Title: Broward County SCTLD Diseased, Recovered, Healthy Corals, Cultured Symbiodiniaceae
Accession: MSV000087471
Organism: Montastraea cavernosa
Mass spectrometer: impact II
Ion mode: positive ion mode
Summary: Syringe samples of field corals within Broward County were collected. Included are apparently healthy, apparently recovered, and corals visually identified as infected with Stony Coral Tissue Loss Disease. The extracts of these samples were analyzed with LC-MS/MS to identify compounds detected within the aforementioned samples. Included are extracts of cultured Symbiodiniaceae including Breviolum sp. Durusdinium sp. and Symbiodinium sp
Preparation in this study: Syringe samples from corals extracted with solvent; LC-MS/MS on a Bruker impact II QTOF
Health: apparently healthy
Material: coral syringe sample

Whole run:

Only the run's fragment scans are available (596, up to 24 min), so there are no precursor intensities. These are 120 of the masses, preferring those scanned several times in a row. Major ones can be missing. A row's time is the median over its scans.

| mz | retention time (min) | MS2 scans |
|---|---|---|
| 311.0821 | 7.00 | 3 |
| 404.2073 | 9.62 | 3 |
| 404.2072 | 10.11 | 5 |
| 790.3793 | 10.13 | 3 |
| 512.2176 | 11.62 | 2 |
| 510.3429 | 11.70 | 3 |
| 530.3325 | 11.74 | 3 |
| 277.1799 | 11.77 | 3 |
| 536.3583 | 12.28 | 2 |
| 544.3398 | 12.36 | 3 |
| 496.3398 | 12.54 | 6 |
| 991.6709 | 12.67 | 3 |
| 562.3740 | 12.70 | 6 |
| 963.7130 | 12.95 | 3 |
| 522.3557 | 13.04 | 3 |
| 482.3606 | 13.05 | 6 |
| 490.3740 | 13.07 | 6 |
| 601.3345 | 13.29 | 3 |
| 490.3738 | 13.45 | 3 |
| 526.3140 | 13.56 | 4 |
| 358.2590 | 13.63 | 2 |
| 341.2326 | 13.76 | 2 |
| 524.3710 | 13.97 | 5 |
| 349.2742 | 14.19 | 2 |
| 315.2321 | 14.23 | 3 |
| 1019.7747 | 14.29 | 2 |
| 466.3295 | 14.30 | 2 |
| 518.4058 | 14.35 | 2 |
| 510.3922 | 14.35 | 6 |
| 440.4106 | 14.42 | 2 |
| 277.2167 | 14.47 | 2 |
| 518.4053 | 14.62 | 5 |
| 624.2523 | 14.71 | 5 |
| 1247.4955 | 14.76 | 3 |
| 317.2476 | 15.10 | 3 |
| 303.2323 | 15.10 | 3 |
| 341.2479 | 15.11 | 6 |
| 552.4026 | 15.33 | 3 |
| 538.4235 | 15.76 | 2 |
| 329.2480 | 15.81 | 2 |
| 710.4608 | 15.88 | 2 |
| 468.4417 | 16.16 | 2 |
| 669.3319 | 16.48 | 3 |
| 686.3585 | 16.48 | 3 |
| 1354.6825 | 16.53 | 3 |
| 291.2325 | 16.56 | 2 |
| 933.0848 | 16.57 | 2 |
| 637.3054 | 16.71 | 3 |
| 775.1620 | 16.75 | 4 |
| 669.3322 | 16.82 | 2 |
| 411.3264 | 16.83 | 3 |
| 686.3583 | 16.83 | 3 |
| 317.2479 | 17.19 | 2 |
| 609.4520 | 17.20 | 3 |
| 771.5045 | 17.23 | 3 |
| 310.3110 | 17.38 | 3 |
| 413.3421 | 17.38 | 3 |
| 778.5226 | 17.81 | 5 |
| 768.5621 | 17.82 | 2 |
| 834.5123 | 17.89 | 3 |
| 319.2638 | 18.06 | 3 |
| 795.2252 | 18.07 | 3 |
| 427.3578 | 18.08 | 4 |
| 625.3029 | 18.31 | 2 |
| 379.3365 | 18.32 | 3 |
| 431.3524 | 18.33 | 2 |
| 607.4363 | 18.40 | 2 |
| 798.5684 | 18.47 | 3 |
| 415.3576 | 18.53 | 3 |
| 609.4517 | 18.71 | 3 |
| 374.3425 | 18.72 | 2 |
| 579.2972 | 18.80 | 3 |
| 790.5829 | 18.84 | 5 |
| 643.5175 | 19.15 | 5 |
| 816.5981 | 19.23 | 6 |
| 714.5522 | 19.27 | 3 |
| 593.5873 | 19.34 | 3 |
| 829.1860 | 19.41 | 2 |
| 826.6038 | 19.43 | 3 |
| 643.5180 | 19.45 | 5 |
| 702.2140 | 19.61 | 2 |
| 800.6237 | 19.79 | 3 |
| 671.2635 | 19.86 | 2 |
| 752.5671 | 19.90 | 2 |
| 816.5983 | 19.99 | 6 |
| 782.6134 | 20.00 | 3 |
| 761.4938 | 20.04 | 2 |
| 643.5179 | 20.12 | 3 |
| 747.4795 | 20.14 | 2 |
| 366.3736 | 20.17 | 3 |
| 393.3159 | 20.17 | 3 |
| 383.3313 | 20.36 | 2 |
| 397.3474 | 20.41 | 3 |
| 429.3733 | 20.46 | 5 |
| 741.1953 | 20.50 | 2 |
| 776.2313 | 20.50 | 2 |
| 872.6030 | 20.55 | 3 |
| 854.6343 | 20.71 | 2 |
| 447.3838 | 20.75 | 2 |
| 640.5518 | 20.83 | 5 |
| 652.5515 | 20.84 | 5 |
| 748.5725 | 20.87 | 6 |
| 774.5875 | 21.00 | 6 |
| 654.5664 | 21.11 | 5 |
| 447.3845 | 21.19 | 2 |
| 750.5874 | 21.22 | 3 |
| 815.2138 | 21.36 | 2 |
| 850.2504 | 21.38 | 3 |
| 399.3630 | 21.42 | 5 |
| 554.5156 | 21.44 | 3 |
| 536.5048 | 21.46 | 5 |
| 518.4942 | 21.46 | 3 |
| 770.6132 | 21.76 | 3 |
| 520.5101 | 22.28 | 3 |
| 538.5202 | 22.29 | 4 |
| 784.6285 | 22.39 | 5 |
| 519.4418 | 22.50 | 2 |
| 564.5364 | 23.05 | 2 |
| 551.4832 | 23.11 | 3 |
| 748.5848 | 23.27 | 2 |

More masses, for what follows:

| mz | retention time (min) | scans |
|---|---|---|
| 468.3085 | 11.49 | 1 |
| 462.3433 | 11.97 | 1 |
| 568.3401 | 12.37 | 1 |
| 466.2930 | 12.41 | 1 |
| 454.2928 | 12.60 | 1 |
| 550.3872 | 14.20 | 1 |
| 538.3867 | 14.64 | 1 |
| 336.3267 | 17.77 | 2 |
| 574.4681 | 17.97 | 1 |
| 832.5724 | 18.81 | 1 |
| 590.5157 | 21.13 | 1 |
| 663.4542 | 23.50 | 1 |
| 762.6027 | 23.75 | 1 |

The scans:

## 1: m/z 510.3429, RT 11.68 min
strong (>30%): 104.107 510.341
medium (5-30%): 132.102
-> Likely LDGCC 18:4, CCC=CCC=CCC=CCC=CCCCCC(=O)OCC(O)COC(OCC[N+](C)(C)C)C(=O)[O-] or a close isomer (C28H47NO7, [M+H]+). Confidence 0.80.
Ranked candidates for C28H47NO7 [M+H]+:
LDGCC 18:4, CCC=CCC=CCC=CCC=CCCCCC(=O)OCC(O)COC(OCC[N+](C)(C)C)C(=O)[O-]: 0.46
something else: 0.54
Fragment ions:
104.107 C5H14NO+
132.102 C6H14NO2+
510.341 precursor

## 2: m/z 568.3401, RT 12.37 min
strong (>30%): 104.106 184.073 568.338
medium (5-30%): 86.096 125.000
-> [M+H]+ of LPC 22:6, C30H50NO7P (rule-based lipid annotation).
Fragment ions:
86.096 C5H12N+
104.106 C5H14NO+
125.000 C2H6O4P+
184.073 C5H15NO4P+
568.338 precursor

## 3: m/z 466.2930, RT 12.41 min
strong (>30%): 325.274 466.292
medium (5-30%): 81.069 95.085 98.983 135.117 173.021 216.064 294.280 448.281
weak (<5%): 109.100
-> Fragments are those of a lysophosphatidylethanolamine. Mass fits LPE 17:1, C22H44NO7P, as [M+H]+.
Fragment ions:
81.069 C6H9+
95.085 C7H11+
98.983 H4O4P+
109.100 C8H13+
135.117 C10H15+
173.021 C3H10O6P+
325.274 C20H37O3+
448.281 C22H43NO6P+ loss of H2O
466.292 precursor

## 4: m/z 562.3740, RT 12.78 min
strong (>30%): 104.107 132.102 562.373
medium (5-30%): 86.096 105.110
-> [M+H]+ of C32H51NO7; a weak lead is LDGCC 22:6, CCC=CCC=CCC=CCC=CCC=CCC=CCCC(=O)OCC(O)COC(OCC[N+](C)(C)C)C(=O)[O-] or something close to it. Confidence 0.66.
Fragment ions:
86.096 C5H12N+
104.107 C5H14NO+
132.102 C6H14NO2+
562.373 precursor

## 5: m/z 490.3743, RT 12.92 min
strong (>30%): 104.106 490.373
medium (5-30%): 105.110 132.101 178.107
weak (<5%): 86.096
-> Likely LDGCC 16:0, CCCCCCCCCCCCCCCC(=O)OCC(O)COC(OCC[N+](C)(C)C)C(=O)[O-] or a close isomer (C26H51NO7, [M+H]+). Confidence 0.83.
Fragment ions:
86.096 C5H12N+
104.106 C5H14NO+
132.101 C6H14NO2+
178.107 C7H16NO4+
490.373 precursor

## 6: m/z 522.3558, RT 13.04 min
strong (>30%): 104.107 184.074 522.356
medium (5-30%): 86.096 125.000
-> LPC 18:1, C26H52NO7P, [M+H]+; lysophosphatidylcholine by its class-specific fragments.
Fragment ions:
86.096 C5H12N+
104.107 C5H14NO+
125.000 C2H6O4P+
184.074 C5H15NO4P+
522.356 precursor

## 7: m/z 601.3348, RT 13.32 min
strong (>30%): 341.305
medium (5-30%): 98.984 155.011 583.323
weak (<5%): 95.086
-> Likely the lipid LPI 18:0 (C27H53O12P, [M+H]+). Confidence 0.85.
Fragment ions:
95.086 C7H11+
98.984 H4O4P+
155.011 C3H8O5P+
341.305 C21H41O3+
583.323 C27H52O11P+ loss of H2O

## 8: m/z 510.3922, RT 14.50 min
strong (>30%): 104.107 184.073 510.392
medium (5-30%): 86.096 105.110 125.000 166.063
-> Lipid LPC O-18:0 (C26H56NO6P, [M+H]+), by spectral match.
Fragment ions:
86.096 C5H12N+
104.107 C5H14NO+
125.000 C2H6O4P+
166.063 C5H13NO3P+
184.073 C5H15NO4P+
510.392 precursor

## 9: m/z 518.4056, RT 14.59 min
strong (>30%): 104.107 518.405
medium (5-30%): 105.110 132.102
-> [M+H]+ of C28H55NO7; a weak lead is LDGCC 18:0, CCCCCCCCCCCCCCCCCC(=O)OCC(O)COC(OCC[N+](C)(C)C)C(=O)[O-] or something close to it. Confidence 0.63.
Fragment ions:
104.107 C5H14NO+
132.102 C6H14NO2+
518.405 precursor

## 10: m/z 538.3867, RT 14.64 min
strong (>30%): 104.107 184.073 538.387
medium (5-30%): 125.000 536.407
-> Tentatively the lipid LPC 19:0 (C27H56NO7P, [M+H]+). Confidence 0.55.
Fragment ions:
104.107 C5H14NO+
125.000 C2H6O4P+
184.073 C5H15NO4P+
538.387 precursor

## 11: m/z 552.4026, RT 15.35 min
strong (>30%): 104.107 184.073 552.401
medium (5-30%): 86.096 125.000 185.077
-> Fragments are those of a lysophosphatidylcholine. Mass fits LPC 20:0, C28H58NO7P, as [M+H]+.
Fragment ions:
86.096 C5H12N+
104.107 C5H14NO+
125.000 C2H6O4P+
184.073 C5H15NO4P+
552.401 precursor

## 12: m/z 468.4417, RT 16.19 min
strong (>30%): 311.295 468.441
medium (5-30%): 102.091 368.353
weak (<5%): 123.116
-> Likely CCCCCCCCCCCCCCCCCC(=O)OCCN1C(C)(C)CC(O)CC1(C)C or a close isomer (C29H57NO3, [M+H]+). Confidence 0.70.
Fragment ions:
102.091 C5H12NO+
123.116 C9H15+
311.295 C20H39O2+
368.353 C23H46NO2+
468.441 precursor

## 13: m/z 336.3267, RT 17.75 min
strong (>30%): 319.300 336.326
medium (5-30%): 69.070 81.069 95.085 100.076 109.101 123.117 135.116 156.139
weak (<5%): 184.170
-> Tentatively the lipid FA 22:2 amide (C22H41NO, [M+H]+). Confidence 0.60.
Fragment ions:
69.070 C5H9+
81.069 C6H9+
95.085 C7H11+
100.076 C5H10NO+
109.101 C8H13+
123.117 C9H15+
135.116 C10H15+
156.139 C9H18NO+
184.170 C11H22NO+
319.300 C22H39O+ loss of NH3
336.326 precursor

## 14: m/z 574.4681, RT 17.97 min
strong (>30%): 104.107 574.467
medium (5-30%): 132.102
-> [M+H]+ of C32H63NO7; a weak lead is CCCCCCCCCCCCCCCCCCCCCC(=O)OCC(O)COC(OCC[N+](C)(C)C)C(=O)[O-] or something close to it. Confidence 0.53. Class: Organonitrogen compounds.
Fragment ions:
104.107 C5H14NO+
132.102 C6H14NO2+
574.467 precursor

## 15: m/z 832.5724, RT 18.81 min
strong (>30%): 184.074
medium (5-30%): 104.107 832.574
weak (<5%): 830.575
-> [M+H]+ of C44H82NO11P; a weak lead is p-isopgf2-pc, CCCCCCCCCCCCCCCC(=O)OCC(COP(=O)([O-])OCC[N+](C)(C)C)OC(=O)CCCC=CCC1C(O)CC(O)C1C=CC(O)CCCCC or something close to it. Confidence 0.51.
Ranked candidates for C44H82NO11P [M+H]+:
p-isopgf2-pc, CCCCCCCCCCCCCCCC(=O)OCC(COP(=O)([O-])OCC[N+](C)(C)C)OC(=O)CCCC=CCC1C(O)CC(O)C1C=CC(O)CCCCC: 0.33
CCC=CCC(O)C=CC1OC(O)CC(O)C1CC=CCCCC(=O)OC(COCCCCCCCCCCCCCCCC)COP(=O)([O-])OCC[N+](C)(C)C: 0.05
something else: 0.62
Fragment ions:
104.107 C5H14NO+
184.074 C5H15NO4P+
832.574 precursor

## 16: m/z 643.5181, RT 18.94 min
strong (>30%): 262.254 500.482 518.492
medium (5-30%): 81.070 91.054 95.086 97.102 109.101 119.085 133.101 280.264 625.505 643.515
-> [M+H]+ of C36H71N2O5P; a weak lead is CCCCCCCCCC=CCCC=CC(O)C(COP(=O)(O)CCN)NC(=O)CCCCCCCCCCCCCCC or something close to it. Confidence 0.58.
Fragment ions:
81.070 C6H9+
91.054 C7H7+
95.086 C7H11+
97.102 C7H13+
109.101 C8H13+
119.085 C9H11+
133.101 C10H13+
262.254 C18H32N+
280.264 C18H34NO+
500.482 C34H62NO+
518.492 C34H64NO2+
625.505 C36H70N2O4P+ loss of H2O
643.515 precursor

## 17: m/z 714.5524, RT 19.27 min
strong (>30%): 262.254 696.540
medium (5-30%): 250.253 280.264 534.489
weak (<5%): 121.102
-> Tentatively the lipid HexCer 34:2;O3 (C40H75NO9, [M+H]+). Confidence 0.59.
Fragment ions:
250.253 C17H32N+
262.254 C18H32N+
280.264 C18H34NO+
534.489 C34H64NO3+
696.540 C40H74NO8+ loss of H2O

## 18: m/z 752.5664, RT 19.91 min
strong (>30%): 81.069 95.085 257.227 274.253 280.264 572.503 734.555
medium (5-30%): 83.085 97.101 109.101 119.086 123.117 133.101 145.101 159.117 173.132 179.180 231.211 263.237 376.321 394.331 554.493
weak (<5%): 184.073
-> Tentatively the lipid HexCer 37:4;O3 (C43H77NO9, [M+H]+). Confidence 0.69.
Fragment ions:
81.069 C6H9+
83.085 C6H11+
95.085 C7H11+
97.101 C7H13+
109.101 C8H13+
119.086 C9H11+
123.117 C9H15+
133.101 C10H13+
145.101 C11H13+
159.117 C12H15+
173.132 C13H17+
231.211 C17H27+
257.227 C19H29+
263.237 C18H31O+
274.253 C19H32N+
280.264 C18H34NO+
376.321 C24H42NO2+
394.331 C24H44NO3+
554.493 C37H64NO2+
572.503 C37H66NO3+
734.555 C43H76NO8+ loss of H2O

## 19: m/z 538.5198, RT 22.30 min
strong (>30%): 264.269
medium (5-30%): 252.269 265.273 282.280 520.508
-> ceramide; Cer 18:1;O2/16:0; C34H67NO3; [M+H]+.
Fragment ions:
252.269 C17H34N+
264.269 C18H34N+
282.280 C18H36NO+
520.508 C34H66NO2+ loss of H2O

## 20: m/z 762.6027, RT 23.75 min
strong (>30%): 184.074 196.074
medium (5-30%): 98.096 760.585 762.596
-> Likely the lipid PC 34:0 (C42H84NO8P, [M+H]+). Confidence 0.82.
Fragment ions:
98.096 C6H12N+
184.074 C5H15NO4P+
196.074 C6H15NO4P+
762.596 precursor

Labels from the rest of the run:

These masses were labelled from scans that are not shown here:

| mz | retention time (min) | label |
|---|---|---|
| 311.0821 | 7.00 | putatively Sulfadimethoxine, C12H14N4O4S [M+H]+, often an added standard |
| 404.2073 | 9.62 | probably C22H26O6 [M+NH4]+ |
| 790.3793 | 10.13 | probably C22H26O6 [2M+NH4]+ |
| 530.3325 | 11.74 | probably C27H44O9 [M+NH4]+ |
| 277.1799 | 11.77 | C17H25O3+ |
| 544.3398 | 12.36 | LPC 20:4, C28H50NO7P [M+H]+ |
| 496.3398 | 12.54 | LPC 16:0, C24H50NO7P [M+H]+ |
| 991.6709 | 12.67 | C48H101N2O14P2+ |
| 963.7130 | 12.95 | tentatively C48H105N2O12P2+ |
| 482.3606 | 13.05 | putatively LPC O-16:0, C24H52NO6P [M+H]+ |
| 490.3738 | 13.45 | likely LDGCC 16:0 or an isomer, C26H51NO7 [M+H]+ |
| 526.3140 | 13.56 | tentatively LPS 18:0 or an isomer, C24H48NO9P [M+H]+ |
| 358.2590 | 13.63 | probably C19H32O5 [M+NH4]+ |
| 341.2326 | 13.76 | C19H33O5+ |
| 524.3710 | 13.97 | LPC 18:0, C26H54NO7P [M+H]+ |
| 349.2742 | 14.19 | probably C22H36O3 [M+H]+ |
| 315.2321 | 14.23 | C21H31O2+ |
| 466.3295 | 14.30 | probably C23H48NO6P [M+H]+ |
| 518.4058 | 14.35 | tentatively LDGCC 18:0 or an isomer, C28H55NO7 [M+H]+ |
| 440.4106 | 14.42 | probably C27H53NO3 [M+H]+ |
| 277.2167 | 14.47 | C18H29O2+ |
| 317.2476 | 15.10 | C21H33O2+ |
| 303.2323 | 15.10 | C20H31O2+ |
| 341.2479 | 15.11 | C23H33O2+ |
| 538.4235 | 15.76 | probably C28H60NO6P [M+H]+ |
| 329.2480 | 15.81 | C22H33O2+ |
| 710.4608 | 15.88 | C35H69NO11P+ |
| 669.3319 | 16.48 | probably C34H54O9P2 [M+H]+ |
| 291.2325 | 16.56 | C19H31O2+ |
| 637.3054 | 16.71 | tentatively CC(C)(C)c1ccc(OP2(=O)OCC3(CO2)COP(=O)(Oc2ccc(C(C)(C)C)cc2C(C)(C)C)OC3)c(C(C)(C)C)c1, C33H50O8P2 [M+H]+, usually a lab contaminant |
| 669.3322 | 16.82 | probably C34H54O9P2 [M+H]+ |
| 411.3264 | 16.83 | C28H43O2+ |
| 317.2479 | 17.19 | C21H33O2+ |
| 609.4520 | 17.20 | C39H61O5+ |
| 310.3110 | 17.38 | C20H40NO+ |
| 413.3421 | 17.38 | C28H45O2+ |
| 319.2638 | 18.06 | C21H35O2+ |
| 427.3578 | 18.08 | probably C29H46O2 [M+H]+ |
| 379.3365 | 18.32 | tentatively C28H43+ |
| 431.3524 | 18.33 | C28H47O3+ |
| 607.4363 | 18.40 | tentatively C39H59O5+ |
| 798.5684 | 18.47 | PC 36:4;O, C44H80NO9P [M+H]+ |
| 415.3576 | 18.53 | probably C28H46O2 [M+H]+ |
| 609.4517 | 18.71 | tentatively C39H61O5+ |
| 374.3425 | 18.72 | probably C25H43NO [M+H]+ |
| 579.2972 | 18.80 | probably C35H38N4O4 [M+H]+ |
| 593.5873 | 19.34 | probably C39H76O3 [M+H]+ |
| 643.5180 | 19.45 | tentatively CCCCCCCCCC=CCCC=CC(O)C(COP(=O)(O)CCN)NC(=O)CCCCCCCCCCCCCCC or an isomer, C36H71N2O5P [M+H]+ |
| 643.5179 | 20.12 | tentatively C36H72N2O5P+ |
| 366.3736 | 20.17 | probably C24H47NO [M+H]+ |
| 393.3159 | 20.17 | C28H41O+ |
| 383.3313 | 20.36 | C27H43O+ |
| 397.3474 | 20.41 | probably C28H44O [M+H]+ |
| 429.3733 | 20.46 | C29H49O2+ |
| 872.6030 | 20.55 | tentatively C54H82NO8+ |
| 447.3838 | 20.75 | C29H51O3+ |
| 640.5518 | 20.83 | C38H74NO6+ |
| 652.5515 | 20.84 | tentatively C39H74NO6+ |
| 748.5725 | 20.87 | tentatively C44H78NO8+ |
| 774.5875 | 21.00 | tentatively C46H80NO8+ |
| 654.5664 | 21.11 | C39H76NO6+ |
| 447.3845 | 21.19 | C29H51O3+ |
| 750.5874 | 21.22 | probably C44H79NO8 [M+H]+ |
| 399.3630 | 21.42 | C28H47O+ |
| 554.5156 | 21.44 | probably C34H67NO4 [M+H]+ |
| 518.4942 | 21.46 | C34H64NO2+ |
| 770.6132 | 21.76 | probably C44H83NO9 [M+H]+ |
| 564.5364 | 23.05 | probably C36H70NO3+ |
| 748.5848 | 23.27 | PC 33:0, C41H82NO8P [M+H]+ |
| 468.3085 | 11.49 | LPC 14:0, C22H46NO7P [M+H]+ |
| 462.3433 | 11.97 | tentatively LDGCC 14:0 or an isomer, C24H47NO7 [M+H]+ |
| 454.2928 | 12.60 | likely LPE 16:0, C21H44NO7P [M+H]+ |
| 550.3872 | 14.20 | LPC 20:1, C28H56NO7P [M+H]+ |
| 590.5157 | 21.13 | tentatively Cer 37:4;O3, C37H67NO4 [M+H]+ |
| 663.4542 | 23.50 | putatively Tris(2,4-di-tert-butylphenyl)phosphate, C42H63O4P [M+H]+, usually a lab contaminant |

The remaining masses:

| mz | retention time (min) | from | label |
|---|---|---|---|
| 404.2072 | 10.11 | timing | probably [M+NH4]+ of the molecule that gives 790.3793 (C22H26O6) |
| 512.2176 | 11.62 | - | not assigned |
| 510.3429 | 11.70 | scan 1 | likely LDGCC 18:4 or an isomer, C28H47NO7 [M+H]+ |
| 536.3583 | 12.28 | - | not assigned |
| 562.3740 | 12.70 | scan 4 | tentatively LDGCC 22:6 or an isomer, C32H51NO7 [M+H]+ |
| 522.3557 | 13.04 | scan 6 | LPC 18:1, C26H52NO7P [M+H]+ |
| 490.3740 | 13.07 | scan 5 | likely LDGCC 16:0 or an isomer, C26H51NO7 [M+H]+ |
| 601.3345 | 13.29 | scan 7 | likely LPI 18:0, C27H53O12P [M+H]+ |
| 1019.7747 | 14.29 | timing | probably [2M+H]+ of the molecule that gives 510.3922 (putatively LPC O-18:0) |
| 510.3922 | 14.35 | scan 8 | putatively LPC O-18:0, C26H56NO6P [M+H]+ |
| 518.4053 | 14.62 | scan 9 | tentatively LDGCC 18:0 or an isomer, C28H55NO7 [M+H]+ |
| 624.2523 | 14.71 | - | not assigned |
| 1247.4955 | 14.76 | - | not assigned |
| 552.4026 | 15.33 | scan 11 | LPC 20:0, C28H58NO7P [M+H]+ |
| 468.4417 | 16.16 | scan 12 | likely CCCCCCCCCCCCCCCCCC(=O)OCCN1C(C)(C)CC(O)CC1(C)C or an isomer, C29H57NO3 [M+H]+, usually a lab contaminant |
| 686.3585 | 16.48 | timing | probably [M+NH4]+ of the molecule that gives 669.3319 (C34H54O9P2) |
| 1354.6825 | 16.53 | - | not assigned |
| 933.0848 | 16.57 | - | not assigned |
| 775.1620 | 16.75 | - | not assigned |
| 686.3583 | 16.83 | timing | probably [M+NH4]+ of the molecule that gives 669.3322 (C34H54O9P2) |
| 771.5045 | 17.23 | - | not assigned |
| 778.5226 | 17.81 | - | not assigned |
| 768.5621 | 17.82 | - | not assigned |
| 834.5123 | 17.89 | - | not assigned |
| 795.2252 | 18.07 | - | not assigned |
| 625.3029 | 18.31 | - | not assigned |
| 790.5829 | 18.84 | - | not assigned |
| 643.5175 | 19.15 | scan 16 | tentatively CCCCCCCCCC=CCCC=CC(O)C(COP(=O)(O)CCN)NC(=O)CCCCCCCCCCCCCCC or an isomer, C36H71N2O5P [M+H]+ |
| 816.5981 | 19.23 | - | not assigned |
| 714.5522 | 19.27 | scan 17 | tentatively HexCer 34:2;O3, C40H75NO9 [M+H]+ |
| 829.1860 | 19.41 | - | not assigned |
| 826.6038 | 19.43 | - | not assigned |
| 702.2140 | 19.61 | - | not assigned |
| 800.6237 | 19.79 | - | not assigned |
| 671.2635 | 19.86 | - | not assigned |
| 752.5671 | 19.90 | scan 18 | tentatively HexCer 37:4;O3, C43H77NO9 [M+H]+ |
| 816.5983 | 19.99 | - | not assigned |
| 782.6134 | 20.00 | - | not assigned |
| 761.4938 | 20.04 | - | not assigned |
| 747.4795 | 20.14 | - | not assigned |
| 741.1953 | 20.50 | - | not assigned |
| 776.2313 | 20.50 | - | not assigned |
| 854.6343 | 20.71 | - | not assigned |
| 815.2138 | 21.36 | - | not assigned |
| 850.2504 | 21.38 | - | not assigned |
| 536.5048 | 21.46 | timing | probably [M+H-H2O]+ of the molecule that gives 554.5156 (C34H67NO4) |
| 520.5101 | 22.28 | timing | probably [M+H-H2O]+ of the molecule that gives 538.5202 (Cer 18:1;O2/16:0) |
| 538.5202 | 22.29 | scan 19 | Cer 18:1;O2/16:0, C34H67NO3 [M+H]+ |
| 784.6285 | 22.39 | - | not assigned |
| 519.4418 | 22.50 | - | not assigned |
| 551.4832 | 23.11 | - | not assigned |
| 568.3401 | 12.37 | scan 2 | LPC 22:6, C30H50NO7P [M+H]+ |
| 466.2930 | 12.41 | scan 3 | LPE 17:1, C22H44NO7P [M+H]+ |
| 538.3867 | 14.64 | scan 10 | tentatively LPC 19:0, C27H56NO7P [M+H]+ |
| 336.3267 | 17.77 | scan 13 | tentatively FA 22:2 amide, C22H41NO [M+H]+, usually a lab contaminant |
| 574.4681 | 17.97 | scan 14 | tentatively CCCCCCCCCCCCCCCCCCCCCC(=O)OCC(O)COC(OCC[N+](C)(C)C)C(=O)[O-] or an isomer, C32H63NO7 [M+H]+ |
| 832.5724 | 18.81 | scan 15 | tentatively p-isopgf2-pc or an isomer, C44H82NO11P [M+H]+ |
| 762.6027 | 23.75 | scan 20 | likely PC 34:0, C42H84NO8P [M+H]+ |

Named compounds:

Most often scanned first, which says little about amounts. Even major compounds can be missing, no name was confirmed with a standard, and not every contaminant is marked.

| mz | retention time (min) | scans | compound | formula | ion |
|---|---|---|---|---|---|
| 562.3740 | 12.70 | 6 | tentatively LDGCC 22:6 or an isomer | C32H51NO7 | [M+H]+ |
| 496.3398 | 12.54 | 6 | LPC 16:0 | C24H50NO7P | [M+H]+ |
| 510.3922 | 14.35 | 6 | putatively LPC O-18:0 | C26H56NO6P | [M+H]+ |
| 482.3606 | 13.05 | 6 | putatively LPC O-16:0 | C24H52NO6P | [M+H]+ |
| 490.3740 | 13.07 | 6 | likely LDGCC 16:0 or an isomer | C26H51NO7 | [M+H]+ |
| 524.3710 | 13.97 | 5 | LPC 18:0 | C26H54NO7P | [M+H]+ |
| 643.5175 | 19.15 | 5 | tentatively CCCCCCCCCC=CCCC=CC(O)C(COP(=O)(O)CCN)NC(=O)CCCCCCCCCCCCCCC or an isomer | C36H71N2O5P | [M+H]+ |
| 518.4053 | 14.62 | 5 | tentatively LDGCC 18:0 or an isomer | C28H55NO7 | [M+H]+ |
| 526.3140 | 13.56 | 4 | tentatively LPS 18:0 or an isomer | C24H48NO9P | [M+H]+ |
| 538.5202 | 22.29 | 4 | Cer 18:1;O2/16:0 | C34H67NO3 | [M+H]+ |
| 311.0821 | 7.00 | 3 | putatively Sulfadimethoxine, often an added standard | C12H14N4O4S | [M+H]+ |
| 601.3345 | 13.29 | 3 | likely LPI 18:0 | C27H53O12P | [M+H]+ |
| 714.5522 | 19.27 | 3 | tentatively HexCer 34:2;O3 | C40H75NO9 | [M+H]+ |
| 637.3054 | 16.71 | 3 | tentatively CC(C)(C)c1ccc(OP2(=O)OCC3(CO2)COP(=O)(Oc2ccc(C(C)(C)C)cc2C(C)(C)C)OC3)c(C(C)(C)C)c1, usually a lab contaminant | C33H50O8P2 | [M+H]+ |
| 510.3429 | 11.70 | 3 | likely LDGCC 18:4 or an isomer | C28H47NO7 | [M+H]+ |
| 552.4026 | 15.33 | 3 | LPC 20:0 | C28H58NO7P | [M+H]+ |
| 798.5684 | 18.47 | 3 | PC 36:4;O | C44H80NO9P | [M+H]+ |
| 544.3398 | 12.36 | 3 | LPC 20:4 | C28H50NO7P | [M+H]+ |
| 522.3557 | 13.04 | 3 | LPC 18:1 | C26H52NO7P | [M+H]+ |
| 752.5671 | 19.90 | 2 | tentatively HexCer 37:4;O3 | C43H77NO9 | [M+H]+ |
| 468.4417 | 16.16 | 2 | likely CCCCCCCCCCCCCCCCCC(=O)OCCN1C(C)(C)CC(O)CC1(C)C or an isomer, usually a lab contaminant | C29H57NO3 | [M+H]+ |
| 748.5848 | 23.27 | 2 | PC 33:0 | C41H82NO8P | [M+H]+ |
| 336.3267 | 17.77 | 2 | tentatively FA 22:2 amide, usually a lab contaminant | C22H41NO | [M+H]+ |
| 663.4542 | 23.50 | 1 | putatively Tris(2,4-di-tert-butylphenyl)phosphate, usually a lab contaminant | C42H63O4P | [M+H]+ |
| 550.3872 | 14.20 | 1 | LPC 20:1 | C28H56NO7P | [M+H]+ |
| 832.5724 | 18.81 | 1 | tentatively p-isopgf2-pc or an isomer | C44H82NO11P | [M+H]+ |
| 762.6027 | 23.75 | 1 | likely PC 34:0 | C42H84NO8P | [M+H]+ |
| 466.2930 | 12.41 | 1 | LPE 17:1 | C22H44NO7P | [M+H]+ |
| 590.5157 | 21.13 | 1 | tentatively Cer 37:4;O3 | C37H67NO4 | [M+H]+ |
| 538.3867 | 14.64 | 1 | tentatively LPC 19:0 | C27H56NO7P | [M+H]+ |
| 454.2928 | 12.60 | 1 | likely LPE 16:0 | C21H44NO7P | [M+H]+ |
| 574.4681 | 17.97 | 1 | tentatively CCCCCCCCCCCCCCCCCCCCCC(=O)OCC(O)COC(OCC[N+](C)(C)C)C(=O)[O-] or an isomer | C32H63NO7 | [M+H]+ |
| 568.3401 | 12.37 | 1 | LPC 22:6 | C30H50NO7P | [M+H]+ |
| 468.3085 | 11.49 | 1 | LPC 14:0 | C22H46NO7P | [M+H]+ |
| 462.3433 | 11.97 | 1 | tentatively LDGCC 14:0 or an isomer | C24H47NO7 | [M+H]+ |